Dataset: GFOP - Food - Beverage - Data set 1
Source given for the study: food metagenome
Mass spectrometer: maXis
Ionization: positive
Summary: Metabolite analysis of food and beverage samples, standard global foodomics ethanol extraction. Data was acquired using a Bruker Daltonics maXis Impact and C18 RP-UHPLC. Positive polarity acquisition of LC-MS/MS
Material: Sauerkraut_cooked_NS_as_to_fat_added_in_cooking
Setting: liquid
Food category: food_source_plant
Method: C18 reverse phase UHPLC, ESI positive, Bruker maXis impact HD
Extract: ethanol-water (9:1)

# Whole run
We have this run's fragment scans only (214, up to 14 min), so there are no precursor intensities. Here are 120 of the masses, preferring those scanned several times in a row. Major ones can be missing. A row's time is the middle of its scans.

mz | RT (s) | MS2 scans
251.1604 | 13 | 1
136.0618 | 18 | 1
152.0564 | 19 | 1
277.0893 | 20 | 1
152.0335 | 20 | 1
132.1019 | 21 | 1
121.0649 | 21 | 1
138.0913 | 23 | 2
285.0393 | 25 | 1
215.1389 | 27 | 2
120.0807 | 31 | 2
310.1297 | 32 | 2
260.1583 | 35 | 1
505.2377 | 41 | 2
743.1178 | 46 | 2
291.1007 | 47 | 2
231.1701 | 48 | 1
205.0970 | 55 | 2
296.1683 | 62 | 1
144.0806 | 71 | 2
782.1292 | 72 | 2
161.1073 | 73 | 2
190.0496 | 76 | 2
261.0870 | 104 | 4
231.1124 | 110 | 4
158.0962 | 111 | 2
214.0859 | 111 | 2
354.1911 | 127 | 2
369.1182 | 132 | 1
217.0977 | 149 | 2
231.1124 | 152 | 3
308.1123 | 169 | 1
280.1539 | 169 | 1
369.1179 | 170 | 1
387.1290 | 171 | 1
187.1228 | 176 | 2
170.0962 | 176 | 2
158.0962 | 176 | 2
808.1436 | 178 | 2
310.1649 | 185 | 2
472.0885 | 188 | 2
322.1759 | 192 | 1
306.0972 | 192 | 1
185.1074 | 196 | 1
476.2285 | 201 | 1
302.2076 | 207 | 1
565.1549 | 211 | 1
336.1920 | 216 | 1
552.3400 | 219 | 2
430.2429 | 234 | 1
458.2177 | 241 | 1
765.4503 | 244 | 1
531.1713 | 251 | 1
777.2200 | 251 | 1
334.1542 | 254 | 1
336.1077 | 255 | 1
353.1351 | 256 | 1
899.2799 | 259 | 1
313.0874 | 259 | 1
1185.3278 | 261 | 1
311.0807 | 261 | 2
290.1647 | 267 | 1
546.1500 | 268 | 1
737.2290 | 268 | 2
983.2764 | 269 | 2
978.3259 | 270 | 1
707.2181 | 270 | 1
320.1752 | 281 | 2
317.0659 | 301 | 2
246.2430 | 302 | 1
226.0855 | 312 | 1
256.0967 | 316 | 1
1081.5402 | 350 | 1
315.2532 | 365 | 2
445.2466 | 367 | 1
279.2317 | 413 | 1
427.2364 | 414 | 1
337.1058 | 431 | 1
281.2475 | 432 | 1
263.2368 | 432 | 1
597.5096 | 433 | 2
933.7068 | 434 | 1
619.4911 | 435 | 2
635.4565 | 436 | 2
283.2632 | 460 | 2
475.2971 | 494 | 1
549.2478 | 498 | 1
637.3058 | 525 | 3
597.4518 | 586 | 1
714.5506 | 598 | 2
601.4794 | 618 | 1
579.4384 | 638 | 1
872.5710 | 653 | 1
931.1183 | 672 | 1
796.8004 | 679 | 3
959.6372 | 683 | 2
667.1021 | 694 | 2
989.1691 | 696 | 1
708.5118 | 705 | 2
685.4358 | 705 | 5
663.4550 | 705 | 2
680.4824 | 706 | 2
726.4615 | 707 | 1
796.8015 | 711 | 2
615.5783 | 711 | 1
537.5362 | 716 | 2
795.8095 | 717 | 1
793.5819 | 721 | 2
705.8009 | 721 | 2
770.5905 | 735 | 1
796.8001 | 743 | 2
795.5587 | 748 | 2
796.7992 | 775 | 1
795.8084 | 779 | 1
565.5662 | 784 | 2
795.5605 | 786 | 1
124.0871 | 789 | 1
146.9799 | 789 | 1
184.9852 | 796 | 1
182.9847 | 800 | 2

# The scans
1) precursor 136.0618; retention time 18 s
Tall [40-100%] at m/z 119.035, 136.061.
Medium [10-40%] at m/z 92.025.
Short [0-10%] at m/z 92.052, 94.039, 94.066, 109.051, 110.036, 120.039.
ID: Level 2: Adenine | C5H5N5 | [M+H]+ | Nc1ncnc2[nH]cnc12.
Assigned peaks: 94.039: C4H4N3+ (loss of CH2N2); 109.051: C4H5N4+ (loss of HCN); 119.035: C5H3N4+ (loss of NH3); 136.061: C5H6N5+ precursor

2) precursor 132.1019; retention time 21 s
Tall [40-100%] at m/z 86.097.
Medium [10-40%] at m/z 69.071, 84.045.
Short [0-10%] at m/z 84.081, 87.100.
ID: [M+H]+ of C6H13NO2; a weak lead is Leucine, CC(C)CC(N)C(=O)O or something close to it. Confidence 0.63. Likely class: Carboxylic acids and derivatives.
Assigned peaks: 84.045: C4H6NO+; 84.081: C5H10N+ (loss of CH4O2); 86.097: C5H12N+ (loss of CH2O2)

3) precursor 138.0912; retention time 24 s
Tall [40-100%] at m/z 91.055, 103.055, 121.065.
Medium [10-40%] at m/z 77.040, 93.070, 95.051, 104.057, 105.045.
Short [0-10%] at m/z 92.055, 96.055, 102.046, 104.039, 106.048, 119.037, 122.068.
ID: Putatively Tyramine (C8H11NO, [M+H]+): c1cc(O)ccc1CCN The isomer m-Tyramine (NCCc1cccc(O)c1) fits about as well. Class: Benzenoids > Benzene and substituted derivatives.
Assigned peaks: 91.055: C7H7+ (loss of CH5NO); 93.070: C7H9+ (loss of CH3NO); 103.055: C8H7+ (loss of H2O + NH3); 121.065: C8H9O+ (loss of NH3)

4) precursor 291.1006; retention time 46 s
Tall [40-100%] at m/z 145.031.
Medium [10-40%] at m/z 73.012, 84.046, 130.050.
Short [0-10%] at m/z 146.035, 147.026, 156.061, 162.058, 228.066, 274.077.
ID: C11H18N2O5S, seen as [M+H]+. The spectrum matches Glutamyl-S-allylcysteine, C=CCSCC(NC(=O)CCC(N)C(=O)O)C(=O)O (MSI level 2). (Organic acids and derivatives > Carboxylic acids and derivatives).
Assigned peaks: 130.050: C5H8NO3+ (*C(=O)CCC(N)C(=O)O); 145.031: C6H9O2S+ (*C(CSCC=C)C(=O)O); 162.058: C6H12NO2S+ (*NC(CSCC=C)C(=O)O)

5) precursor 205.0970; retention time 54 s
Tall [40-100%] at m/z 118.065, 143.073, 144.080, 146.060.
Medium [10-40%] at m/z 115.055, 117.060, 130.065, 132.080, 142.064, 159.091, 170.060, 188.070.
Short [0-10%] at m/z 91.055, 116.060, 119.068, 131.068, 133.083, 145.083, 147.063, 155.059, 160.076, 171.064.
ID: Putatively Tryptophan (C11H12N2O2, [M+H]+): NC(Cc1c[nH]c2ccccc12)C(=O)O. (Indoles and derivatives).
Assigned peaks: 91.055: C7H7+ (loss of C4H6N2O2); 115.055: C9H7+ (loss of C2H6N2O2); 118.065: C8H8N+ (*c1c[nH]c2ccccc12); 130.065: C9H8N+ indolylmethyl (quinolinium); 132.080: C9H10N+ (*Cc1c[nH]c2ccccc12); 142.064: C10H8N+ (loss of CH5NO2); 143.073: C10H9N+•; 144.080: C10H10N+ (loss of CH3NO2); 146.060: C9H8NO+ (loss of C2H5NO); 159.091: C10H11N2+ tryptophan immonium; 170.060: C11H8NO+ (loss of H2O + NH3); 188.070: C11H10NO2+ (loss of NH3)

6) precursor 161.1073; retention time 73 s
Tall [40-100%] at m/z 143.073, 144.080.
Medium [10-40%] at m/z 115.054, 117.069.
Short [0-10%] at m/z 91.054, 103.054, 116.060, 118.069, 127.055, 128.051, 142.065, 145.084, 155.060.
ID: [M+H]+ of C10H12N2, probably Tryptamine, NCCc1c[nH]c2ccccc12. Confidence 0.83.
Ranked candidates for C10H12N2 [M+H]+: Tryptamine, NCCc1c[nH]c2ccccc12: 0.83; something else: 0.17
Assigned peaks: 91.054: C7H7+ (loss of C3H6N2); 103.054: C8H7+ (loss of C2H6N2); 115.054: C9H7+ (loss of CH6N2); 143.073: C10H9N+•; 144.080: C10H10N+ (loss of NH3)

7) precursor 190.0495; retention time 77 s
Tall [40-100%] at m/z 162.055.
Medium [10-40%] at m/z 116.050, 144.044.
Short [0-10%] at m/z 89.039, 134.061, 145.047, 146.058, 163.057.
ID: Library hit: Kynurenic acid; C10H7NO3; [M+H]+; O=C(O)c1cc(=O)c2ccccc2[nH]1.
Assigned peaks: 89.039: C7H5+ (loss of C3H3NO3); 116.050: C8H6N+ (loss of C2H2O3); 134.061: C8H8NO+ (loss of C2O2); 144.044: C9H6NO+ (loss of CH2O2); 162.055: C9H8NO2+ (loss of CO)

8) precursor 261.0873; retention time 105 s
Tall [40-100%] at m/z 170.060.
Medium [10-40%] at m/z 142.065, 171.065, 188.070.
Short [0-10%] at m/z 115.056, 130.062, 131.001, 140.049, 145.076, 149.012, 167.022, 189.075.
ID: Tentatively O=C(O)C1Cc2c([nH]c3ccccc23)C(C(=O)O)N1 (C13H12N2O4, [M+H]+). Confidence 0.59.
Ranked candidates for C13H12N2O4 [M+H]+: O=C(O)C1Cc2c([nH]c3ccccc23)C(C(=O)O)N1: 0.59; something else: 0.41
Assigned peaks: 142.065: C10H8N+ (loss of C3H5NO4); 145.076: C9H9N2+ (loss of C4H4O4); 170.060: C11H8NO+ (loss of C2H5NO3); 188.070: C11H10NO2+ (loss of C2H3NO2)

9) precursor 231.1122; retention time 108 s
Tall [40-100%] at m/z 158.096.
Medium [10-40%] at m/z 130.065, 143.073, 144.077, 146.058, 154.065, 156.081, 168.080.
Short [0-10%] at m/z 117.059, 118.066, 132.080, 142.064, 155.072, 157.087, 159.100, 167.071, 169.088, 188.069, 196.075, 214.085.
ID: Tetrahydroharman-3-carboxylic acid, C13H14N2O2, [M+H]+, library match (level 2). SMILES C1(C)NC(C(=O)O)Cc2c1[nH]c1ccccc21.
Assigned peaks: 118.066: C8H8N+ (loss of C5H7NO2); 130.065: C9H8N+ indolylmethyl (quinolinium); 143.073: C10H9N+•; 154.065: C11H8N+ (loss of C2H7NO2); 156.081: C11H10N+ (loss of C2H5NO2); 158.096: C11H12N+ (loss of C2H3NO2); 168.080: C12H10N+ (loss of CH5NO2); 196.075: C13H10NO+ (loss of H2O + NH3)

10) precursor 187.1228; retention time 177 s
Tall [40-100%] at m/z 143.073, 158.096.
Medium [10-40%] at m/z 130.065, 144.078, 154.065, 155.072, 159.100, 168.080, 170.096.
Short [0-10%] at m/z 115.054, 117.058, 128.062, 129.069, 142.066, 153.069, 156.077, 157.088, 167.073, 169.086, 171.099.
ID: Tentatively Tetrahydroharman, CC1NCCc2c1[nH]c1ccccc21 (C12H14N2, [M+H]+). Confidence 0.63.
Ranked candidates for C12H14N2 [M+H]+: Tetrahydroharman, CC1NCCc2c1[nH]c1ccccc21: 0.63; 1-methyl-2,3,4,5-tetrahydro-1H-pyrido[4,3-b]indole, CC1NCCc2[nH]c3ccccc3c21: 0.06; something else: 0.31
Assigned peaks: 130.065: C9H8N+ (loss of C3H7N); 142.066: C10H8N+ (loss of C2H7N); 143.073: C10H9N+•; 155.072: C11H9N+•; 158.096: C11H12N+ (loss of CH3N); 170.096: C12H12N+ (loss of NH3)

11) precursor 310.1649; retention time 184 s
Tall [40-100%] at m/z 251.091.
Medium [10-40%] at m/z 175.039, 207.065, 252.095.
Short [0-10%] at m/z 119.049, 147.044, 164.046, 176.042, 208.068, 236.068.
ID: [M]+ of Sinapine (C16H24NO5); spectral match. COc1cc(C=CC(=O)OCC[N+](C)(C)C)cc(OC)c1O.
Assigned peaks: 119.049: C8H7O+ (loss of C8H17NO4); 147.044: C9H7O2+ coumaroyl acylium; 207.065: C11H11O4+ (*C(=O)C=Cc1cc(OC)c(O)c(OC)c1); 251.091: C13H15O5+ (*CCOC(=O)C=Cc1cc(OC)c(O)c(OC)c1)

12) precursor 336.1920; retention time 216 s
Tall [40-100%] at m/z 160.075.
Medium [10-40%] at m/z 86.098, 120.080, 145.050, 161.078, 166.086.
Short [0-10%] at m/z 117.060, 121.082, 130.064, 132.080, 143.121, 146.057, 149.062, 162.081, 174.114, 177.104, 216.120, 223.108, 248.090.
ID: [M+H]+ of C17H25N3O4; a weak lead is Gly-Leu-Phe, CC(C)CC(NC(=O)CN)C(=O)NC(Cc1ccccc1)C(=O)O or something close to it. A better scan would help confirm this. Confidence 0.51.
Ranked candidates for C17H25N3O4 [M+H]+: Gly-Leu-Phe, CC(C)CC(NC(=O)CN)C(=O)NC(Cc1ccccc1)C(=O)O: 0.26; Gly-Ile-Phe, CCC(C)C(NC(=O)CN)C(=O)NC(Cc1ccccc1)C(=O)O: 0.03; something else: 0.71
Assigned peaks: 120.080: C8H10N+; 132.080: C9H10N+; 145.050: C6H9O4+ (loss of C11H17N3); 160.075: C10H10NO+ (loss of C7H16N2O3); 166.086: C9H12NO2+ (loss of C8H14N2O2); 223.108: C11H15N2O3+ (loss of C6H11NO)

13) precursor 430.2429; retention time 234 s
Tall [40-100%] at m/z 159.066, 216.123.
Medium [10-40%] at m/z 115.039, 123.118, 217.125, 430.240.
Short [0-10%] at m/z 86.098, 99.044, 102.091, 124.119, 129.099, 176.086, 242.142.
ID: [M+H]+ of C21H35NO8, probably COC(=O)CCC(=O)OCCN1C(C)(C)CC(OC(=O)CCC(=O)OC)CC1(C)C. Confidence 0.78. Likely class: Carboxylic acids and derivatives.
Ranked candidates for C21H35NO8 [M+H]+: COC(=O)CCC(=O)OCCN1C(C)(C)CC(OC(=O)CCC(=O)OC)CC1(C)C: 0.78; something else: 0.22
Assigned peaks: 99.044: C5H7O2+; 102.091: C5H12NO+; 115.039: C5H7O3+ (*C(=O)CCC(=O)OC); 123.118: C9H15+; 159.066: C7H11O4+ (*CCOC(=O)CCC(=O)OC); 216.123: C10H18NO4+; 430.240: C21H36NO8+ precursor

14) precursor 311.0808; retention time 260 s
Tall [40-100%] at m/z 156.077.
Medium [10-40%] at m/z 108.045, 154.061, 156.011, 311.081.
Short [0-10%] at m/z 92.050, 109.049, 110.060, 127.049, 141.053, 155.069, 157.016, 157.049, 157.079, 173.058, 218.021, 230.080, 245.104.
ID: [M+H]+ of C12H14N4O4S, probably Sulfadimethoxine, COc1cc(NS(=O)(=O)c2ccc(N)cc2)nc(OC)n1. Confidence 0.79. Likely class: Benzene and substituted derivatives.
Ranked candidates for C12H14N4O4S [M+H]+: Sulfadimethoxine, COc1cc(NS(=O)(=O)c2ccc(N)cc2)nc(OC)n1: 0.79; sulphamoprine, COc1cc(OC)nc(NS(=O)(=O)c2ccc(N)cc2)n1: 0.09; Sulfadoxine, COc1ncnc(NS(=O)(=O)c2ccc(N)cc2)c1OC: 0.05; something else: 0.07
Assigned peaks: 92.050: C6H6N+ (*c1ccc(N)cc1); 108.045: C6H6NO+; 154.061: C6H8N3O2+ (*Nc1cc(OC)nc(OC)n1); 156.011: C6H6NO2S+ (*S(=O)(=O)c1ccc(N)cc1); 156.077: C6H10N3O2+ (*Nc1cc(OC)nc(OC)n1); 245.104: C12H13N4O2+ (loss of H2O2S); 311.081: C12H15N4O4S+ precursor

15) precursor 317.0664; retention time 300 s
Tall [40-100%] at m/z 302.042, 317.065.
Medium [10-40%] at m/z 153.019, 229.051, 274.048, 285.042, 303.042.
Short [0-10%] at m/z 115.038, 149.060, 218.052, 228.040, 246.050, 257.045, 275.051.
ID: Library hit: Isorhamnetin; C16H12O7; [M+H]+; Oc1c(-c2ccc(O)c(OC)c2)oc2cc(O)cc(O)c2c1=O. Could also be Tamarixetin (COc1ccc(-c2oc3cc(O)cc(O)c3c(=O)c2O)cc1O). Class: Flavonoids.
Assigned peaks: 153.019: C7H5O4+ (loss of C9H8O3); 257.045: C14H9O5+ (loss of C2H4O2); 274.048: C14H10O6+•; 302.042: C15H10O7+•; 317.065: C16H13O7+ precursor

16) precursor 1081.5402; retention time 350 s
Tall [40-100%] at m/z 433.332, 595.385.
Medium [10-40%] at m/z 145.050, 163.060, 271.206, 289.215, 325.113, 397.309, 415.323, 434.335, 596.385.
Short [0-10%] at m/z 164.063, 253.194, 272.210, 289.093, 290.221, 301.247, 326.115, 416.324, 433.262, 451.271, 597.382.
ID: [M+H-H2O]+ of C51H86O25; a weak lead is CC(CCC1(O)OC2CC3C4CCC5CC(OC6OC(CO)C(OC7OC(CO)C(O)C(O)C7OC7OC(CO)C(O)C(O)C7O)C(O)C6O)C(O)CC5(C)C4CCC3(C)C2C1C)COC1OC(CO)C(O)C(O)C1O or something close to it. Confidence 0.51. Likely class: Steroids and steroid derivatives.
Assigned peaks: 145.050: C6H9O4+; 163.060: C6H11O5+; 271.206: C19H27O+; 325.113: C12H21O10+; 397.309: C27H41O2+; 433.332: C27H45O4+; 595.385: C33H55O9+

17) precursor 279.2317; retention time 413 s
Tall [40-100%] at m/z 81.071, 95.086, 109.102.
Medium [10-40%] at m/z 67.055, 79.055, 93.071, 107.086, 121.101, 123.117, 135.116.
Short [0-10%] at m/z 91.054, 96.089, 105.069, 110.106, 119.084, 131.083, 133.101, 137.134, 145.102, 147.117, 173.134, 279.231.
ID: Probably FA 18:3, C18H30O2, as [M+H]+. Confidence 0.82.
Assigned peaks: 67.055: C5H7+; 79.055: C6H7+; 81.071: C6H9+ (loss of C12H22O2); 91.054: C7H7+ (loss of C11H24O2); 95.086: C7H11+ (loss of C11H20O2); 105.069: C8H9+ (loss of C10H22O2); 107.086: C8H11+ (loss of C10H20O2); 109.102: C8H13+ (loss of C10H18O2); 121.101: C9H13+ (loss of C9H18O2); 123.117: C9H15+ (loss of C9H16O2); 133.101: C10H13+ (loss of C8H18O2); 145.102: C11H13+; 147.117: C11H15+ (loss of C7H16O2); 279.231: C18H31O2+ precursor

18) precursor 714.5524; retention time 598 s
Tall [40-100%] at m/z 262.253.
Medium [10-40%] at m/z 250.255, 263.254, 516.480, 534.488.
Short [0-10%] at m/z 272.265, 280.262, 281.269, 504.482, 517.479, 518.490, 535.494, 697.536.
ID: Tentatively the lipid HexCer 34:2;O3 (C40H75NO9, [M+H]+). A better scan would help confirm this. Confidence 0.91.
Assigned peaks: 262.253: C18H32N+; 517.479: C38H61+; 534.488: C34H64NO3+ (loss of C6H12O6)

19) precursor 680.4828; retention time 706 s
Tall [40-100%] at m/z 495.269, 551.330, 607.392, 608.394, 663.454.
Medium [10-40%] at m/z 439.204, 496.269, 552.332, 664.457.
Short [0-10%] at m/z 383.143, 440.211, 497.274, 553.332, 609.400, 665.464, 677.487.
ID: [M+NH4]+ of C42H63O4P, probably Tris(2,4-di-tert-butylphenyl)phosphate, CC(C)(C)c1ccc(OP(=O)(Oc2ccc(C(C)(C)C)cc2C(C)(C)C)Oc2ccc(C(C)(C)C)cc2C(C)(C)C)c(C(C)(C)C)c1. Confidence 0.80. Likely class: Organic phosphoric acids and derivatives.
Ranked candidates for C42H63O4P [M+NH4]+: Tris(2,4-di-tert-butylphenyl)phosphate, CC(C)(C)c1ccc(OP(=O)(Oc2ccc(C(C)(C)C)cc2C(C)(C)C)Oc2ccc(C(C)(C)C)cc2C(C)(C)C)c(C(C)(C)C)c1: 0.80; something else: 0.20
Assigned peaks: 439.204: C26H32O4P+; 551.330: C34H48O4P+ (loss of C8H19N); 607.392: C38H56O4P+ (loss of C4H11N); 663.454: C42H64O4P+ (loss of NH3)

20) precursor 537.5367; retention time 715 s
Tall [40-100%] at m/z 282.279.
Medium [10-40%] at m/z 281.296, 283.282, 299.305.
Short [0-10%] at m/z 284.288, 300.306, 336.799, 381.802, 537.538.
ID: [M+H]+ of C34H68N2O2; a weak lead is N-[2-(hexadecanoylamino)ethyl]hexadecanamide, CCCCCCCCCCCCCCCC(=O)NCCNC(=O)CCCCCCCCCCCCCCC or something close to it. Confidence 0.68. Likely class: Fatty Acyls.
Assigned peaks: 281.296: C18H37N2+; 282.279: C18H36NO+; 299.305: C18H39N2O+; 537.538: C34H69N2O2+ precursor

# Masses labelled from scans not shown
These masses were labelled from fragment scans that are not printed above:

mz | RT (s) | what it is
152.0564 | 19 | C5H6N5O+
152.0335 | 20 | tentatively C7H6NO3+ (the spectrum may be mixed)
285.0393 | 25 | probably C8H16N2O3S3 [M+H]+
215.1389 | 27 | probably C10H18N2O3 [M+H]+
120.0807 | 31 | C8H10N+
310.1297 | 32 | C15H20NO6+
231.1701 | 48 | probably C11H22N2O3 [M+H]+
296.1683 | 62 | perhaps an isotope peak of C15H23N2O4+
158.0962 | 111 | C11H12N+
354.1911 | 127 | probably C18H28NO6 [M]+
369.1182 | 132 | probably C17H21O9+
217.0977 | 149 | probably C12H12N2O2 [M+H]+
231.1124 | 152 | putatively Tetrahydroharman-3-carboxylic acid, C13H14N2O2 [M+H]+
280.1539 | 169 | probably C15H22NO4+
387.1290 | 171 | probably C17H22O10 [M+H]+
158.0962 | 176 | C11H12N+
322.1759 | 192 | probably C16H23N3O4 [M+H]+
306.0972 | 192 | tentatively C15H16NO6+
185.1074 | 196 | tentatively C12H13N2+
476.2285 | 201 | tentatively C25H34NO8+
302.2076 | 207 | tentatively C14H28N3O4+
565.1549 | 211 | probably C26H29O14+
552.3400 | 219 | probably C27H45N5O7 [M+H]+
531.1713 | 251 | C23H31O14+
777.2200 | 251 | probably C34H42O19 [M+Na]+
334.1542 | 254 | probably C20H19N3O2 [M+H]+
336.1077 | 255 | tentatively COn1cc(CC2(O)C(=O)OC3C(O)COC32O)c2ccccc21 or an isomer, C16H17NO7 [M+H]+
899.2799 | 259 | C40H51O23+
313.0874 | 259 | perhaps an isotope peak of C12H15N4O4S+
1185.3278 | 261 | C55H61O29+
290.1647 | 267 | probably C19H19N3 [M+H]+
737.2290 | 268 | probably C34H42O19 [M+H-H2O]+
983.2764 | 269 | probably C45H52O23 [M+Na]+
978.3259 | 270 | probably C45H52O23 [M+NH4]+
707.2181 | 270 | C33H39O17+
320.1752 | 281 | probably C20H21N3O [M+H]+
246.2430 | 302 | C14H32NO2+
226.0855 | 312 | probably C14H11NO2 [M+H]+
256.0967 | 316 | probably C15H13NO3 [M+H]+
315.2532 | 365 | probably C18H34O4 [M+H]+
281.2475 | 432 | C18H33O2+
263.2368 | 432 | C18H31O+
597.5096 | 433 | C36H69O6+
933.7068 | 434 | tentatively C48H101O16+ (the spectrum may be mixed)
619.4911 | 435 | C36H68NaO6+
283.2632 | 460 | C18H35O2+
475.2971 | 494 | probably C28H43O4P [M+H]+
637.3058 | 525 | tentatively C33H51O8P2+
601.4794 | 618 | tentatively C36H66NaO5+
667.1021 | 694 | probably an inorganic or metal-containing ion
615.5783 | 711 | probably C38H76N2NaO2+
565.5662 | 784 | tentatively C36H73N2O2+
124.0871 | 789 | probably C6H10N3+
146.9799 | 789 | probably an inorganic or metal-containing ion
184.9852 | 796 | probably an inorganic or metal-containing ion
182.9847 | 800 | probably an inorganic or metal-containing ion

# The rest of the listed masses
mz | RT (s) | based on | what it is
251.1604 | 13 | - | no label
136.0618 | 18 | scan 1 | putatively Adenine, C5H5N5 [M+H]+
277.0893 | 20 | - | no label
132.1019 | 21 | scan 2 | tentatively Leucine or an isomer, C6H13NO2 [M+H]+
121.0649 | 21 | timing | probably [M+H-NH3]+ of the molecule that gives 138.0913 (putatively Tyramine or an isomer)
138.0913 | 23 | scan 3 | putatively Tyramine or an isomer, C8H11NO [M+H]+
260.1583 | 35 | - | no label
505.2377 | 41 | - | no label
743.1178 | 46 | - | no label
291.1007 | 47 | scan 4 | putatively Glutamyl-S-allylcysteine, C11H18N2O5S [M+H]+
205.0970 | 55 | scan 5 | putatively Tryptophan, C11H12N2O2 [M+H]+
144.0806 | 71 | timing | probably [M+H-NH3]+ of the molecule that gives 161.1073 (likely Tryptamine)
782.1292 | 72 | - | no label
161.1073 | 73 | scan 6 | likely Tryptamine, C10H12N2 [M+H]+
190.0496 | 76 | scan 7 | putatively Kynurenic acid, C10H7NO3 [M+H]+
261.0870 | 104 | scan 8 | tentatively O=C(O)C1Cc2c([nH]c3ccccc23)C(C(=O)O)N1, C13H12N2O4 [M+H]+
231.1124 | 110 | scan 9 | putatively Tetrahydroharman-3-carboxylic acid, C13H14N2O2 [M+H]+
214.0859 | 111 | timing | probably [M+H-NH3]+ of the molecule that gives 231.1124 (putatively Tetrahydroharman-3-carboxylic acid)
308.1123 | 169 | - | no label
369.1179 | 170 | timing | probably [M+H-H2O]+ of the molecule that gives 387.1290 (C17H22O10)
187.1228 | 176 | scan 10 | tentatively Tetrahydroharman, C12H14N2 [M+H]+
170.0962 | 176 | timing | probably [M+H-NH3]+ of the molecule that gives 187.1228 (tentatively Tetrahydroharman)
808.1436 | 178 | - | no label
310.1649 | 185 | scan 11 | putatively Sinapine, C16H24NO5 [M]+
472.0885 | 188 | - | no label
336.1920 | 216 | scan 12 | tentatively Gly-Leu-Phe or an isomer, C17H25N3O4 [M+H]+
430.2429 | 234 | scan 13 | likely COC(=O)CCC(=O)OCCN1C(C)(C)CC(OC(=O)CCC(=O)OC)CC1(C)C, C21H35NO8 [M+H]+, usually a lab contaminant
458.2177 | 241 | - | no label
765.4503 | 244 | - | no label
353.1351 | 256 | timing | probably [M+NH4]+ of the molecule that gives 336.1077 (tentatively COn1cc(CC2(O)C(=O)OC3C(O)COC32O)c2ccccc21 or an isomer)
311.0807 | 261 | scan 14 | likely Sulfadimethoxine, C12H14N4O4S [M+H]+, often an added standard
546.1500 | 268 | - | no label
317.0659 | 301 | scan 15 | putatively Isorhamnetin or an isomer, C16H12O7 [M+H]+
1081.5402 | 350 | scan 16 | tentatively CC(CCC1(O)OC2CC3C4CCC5CC(OC6OC(CO)C(OC7OC(CO)C(O)C(O)C7OC7OC(CO)C(O)C(O)C7O)C(O)C6O)C(O)CC5(C)C4CCC3(C)C2C1C)COC1OC(CO)C(O)C(O)C1O or an isomer, C51H86O25 [M+H-H2O]+
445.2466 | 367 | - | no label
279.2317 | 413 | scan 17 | likely FA 18:3, C18H30O2 [M+H]+
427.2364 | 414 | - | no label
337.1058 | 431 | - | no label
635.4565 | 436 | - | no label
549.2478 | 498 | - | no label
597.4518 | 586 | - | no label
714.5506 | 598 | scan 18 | tentatively HexCer 34:2;O3, C40H75NO9 [M+H]+
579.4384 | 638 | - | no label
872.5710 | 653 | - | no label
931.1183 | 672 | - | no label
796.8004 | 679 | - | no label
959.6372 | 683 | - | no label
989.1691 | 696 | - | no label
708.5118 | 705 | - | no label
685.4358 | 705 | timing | probably [M+Na]+ of the molecule that gives 680.4824 (likely Tris(2,4-di-tert-butylphenyl)phosphate), usually a lab contaminant
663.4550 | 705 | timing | probably [M+H]+ of the molecule that gives 680.4824 (likely Tris(2,4-di-tert-butylphenyl)phosphate), usually a lab contaminant
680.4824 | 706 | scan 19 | likely Tris(2,4-di-tert-butylphenyl)phosphate, C42H63O4P [M+NH4]+, usually a lab contaminant
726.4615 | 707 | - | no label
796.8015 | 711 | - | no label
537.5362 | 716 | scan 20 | tentatively N-[2-(hexadecanoylamino)ethyl]hexadecanamide or an isomer, C34H68N2O2 [M+H]+, usually a lab contaminant
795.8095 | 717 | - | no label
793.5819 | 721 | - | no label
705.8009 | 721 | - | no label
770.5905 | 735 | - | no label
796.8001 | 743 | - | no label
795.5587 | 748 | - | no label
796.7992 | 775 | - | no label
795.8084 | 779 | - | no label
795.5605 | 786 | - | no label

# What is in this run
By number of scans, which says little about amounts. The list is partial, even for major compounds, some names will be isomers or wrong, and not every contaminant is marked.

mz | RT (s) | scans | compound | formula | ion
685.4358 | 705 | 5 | likely Tris(2,4-di-tert-butylphenyl)phosphate, usually a lab contaminant | C42H63O4P | probably [M+Na]+
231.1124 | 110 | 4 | putatively Tetrahydroharman-3-carboxylic acid | C13H14N2O2 | [M+H]+
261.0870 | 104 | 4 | tentatively O=C(O)C1Cc2c([nH]c3ccccc23)C(C(=O)O)N1 | C13H12N2O4 | [M+H]+
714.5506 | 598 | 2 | tentatively HexCer 34:2;O3 | C40H75NO9 | [M+H]+
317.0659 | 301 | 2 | putatively Isorhamnetin or an isomer | C16H12O7 | [M+H]+
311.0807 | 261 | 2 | likely Sulfadimethoxine, often an added standard | C12H14N4O4S | [M+H]+
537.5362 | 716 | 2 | tentatively N-[2-(hexadecanoylamino)ethyl]hexadecanamide or an isomer, usually a lab contaminant | C34H68N2O2 | [M+H]+
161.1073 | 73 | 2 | likely Tryptamine | C10H12N2 | [M+H]+
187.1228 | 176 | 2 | tentatively Tetrahydroharman | C12H14N2 | [M+H]+
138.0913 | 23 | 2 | putatively Tyramine or an isomer | C8H11NO | [M+H]+
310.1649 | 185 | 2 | putatively Sinapine | C16H24NO5 | [M]+
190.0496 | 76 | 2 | putatively Kynurenic acid | C10H7NO3 | [M+H]+
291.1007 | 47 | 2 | putatively Glutamyl-S-allylcysteine | C11H18N2O5S | [M+H]+
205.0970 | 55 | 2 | putatively Tryptophan | C11H12N2O2 | [M+H]+
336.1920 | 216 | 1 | tentatively Gly-Leu-Phe or an isomer | C17H25N3O4 | [M+H]+
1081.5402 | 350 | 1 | tentatively CC(CCC1(O)OC2CC3C4CCC5CC(OC6OC(CO)C(OC7OC(CO)C(O)C(O)C7OC7OC(CO)C(O)C(O)C7O)C(O)C6O)C(O)CC5(C)C4CCC3(C)C2C1C)COC1OC(CO)C(O)C(O)C1O or an isomer | C51H86O25 | [M+H-H2O]+
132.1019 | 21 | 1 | tentatively Leucine or an isomer | C6H13NO2 | [M+H]+
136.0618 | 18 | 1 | putatively Adenine | C5H5N5 | [M+H]+
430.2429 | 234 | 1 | likely COC(=O)CCC(=O)OCCN1C(C)(C)CC(OC(=O)CCC(=O)OC)CC1(C)C, usually a lab contaminant | C21H35NO8 | [M+H]+
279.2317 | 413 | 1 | likely FA 18:3 | C18H30O2 | [M+H]+
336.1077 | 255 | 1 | tentatively COn1cc(CC2(O)C(=O)OC3C(O)COC32O)c2ccccc21 or an isomer | C16H17NO7 | [M+H]+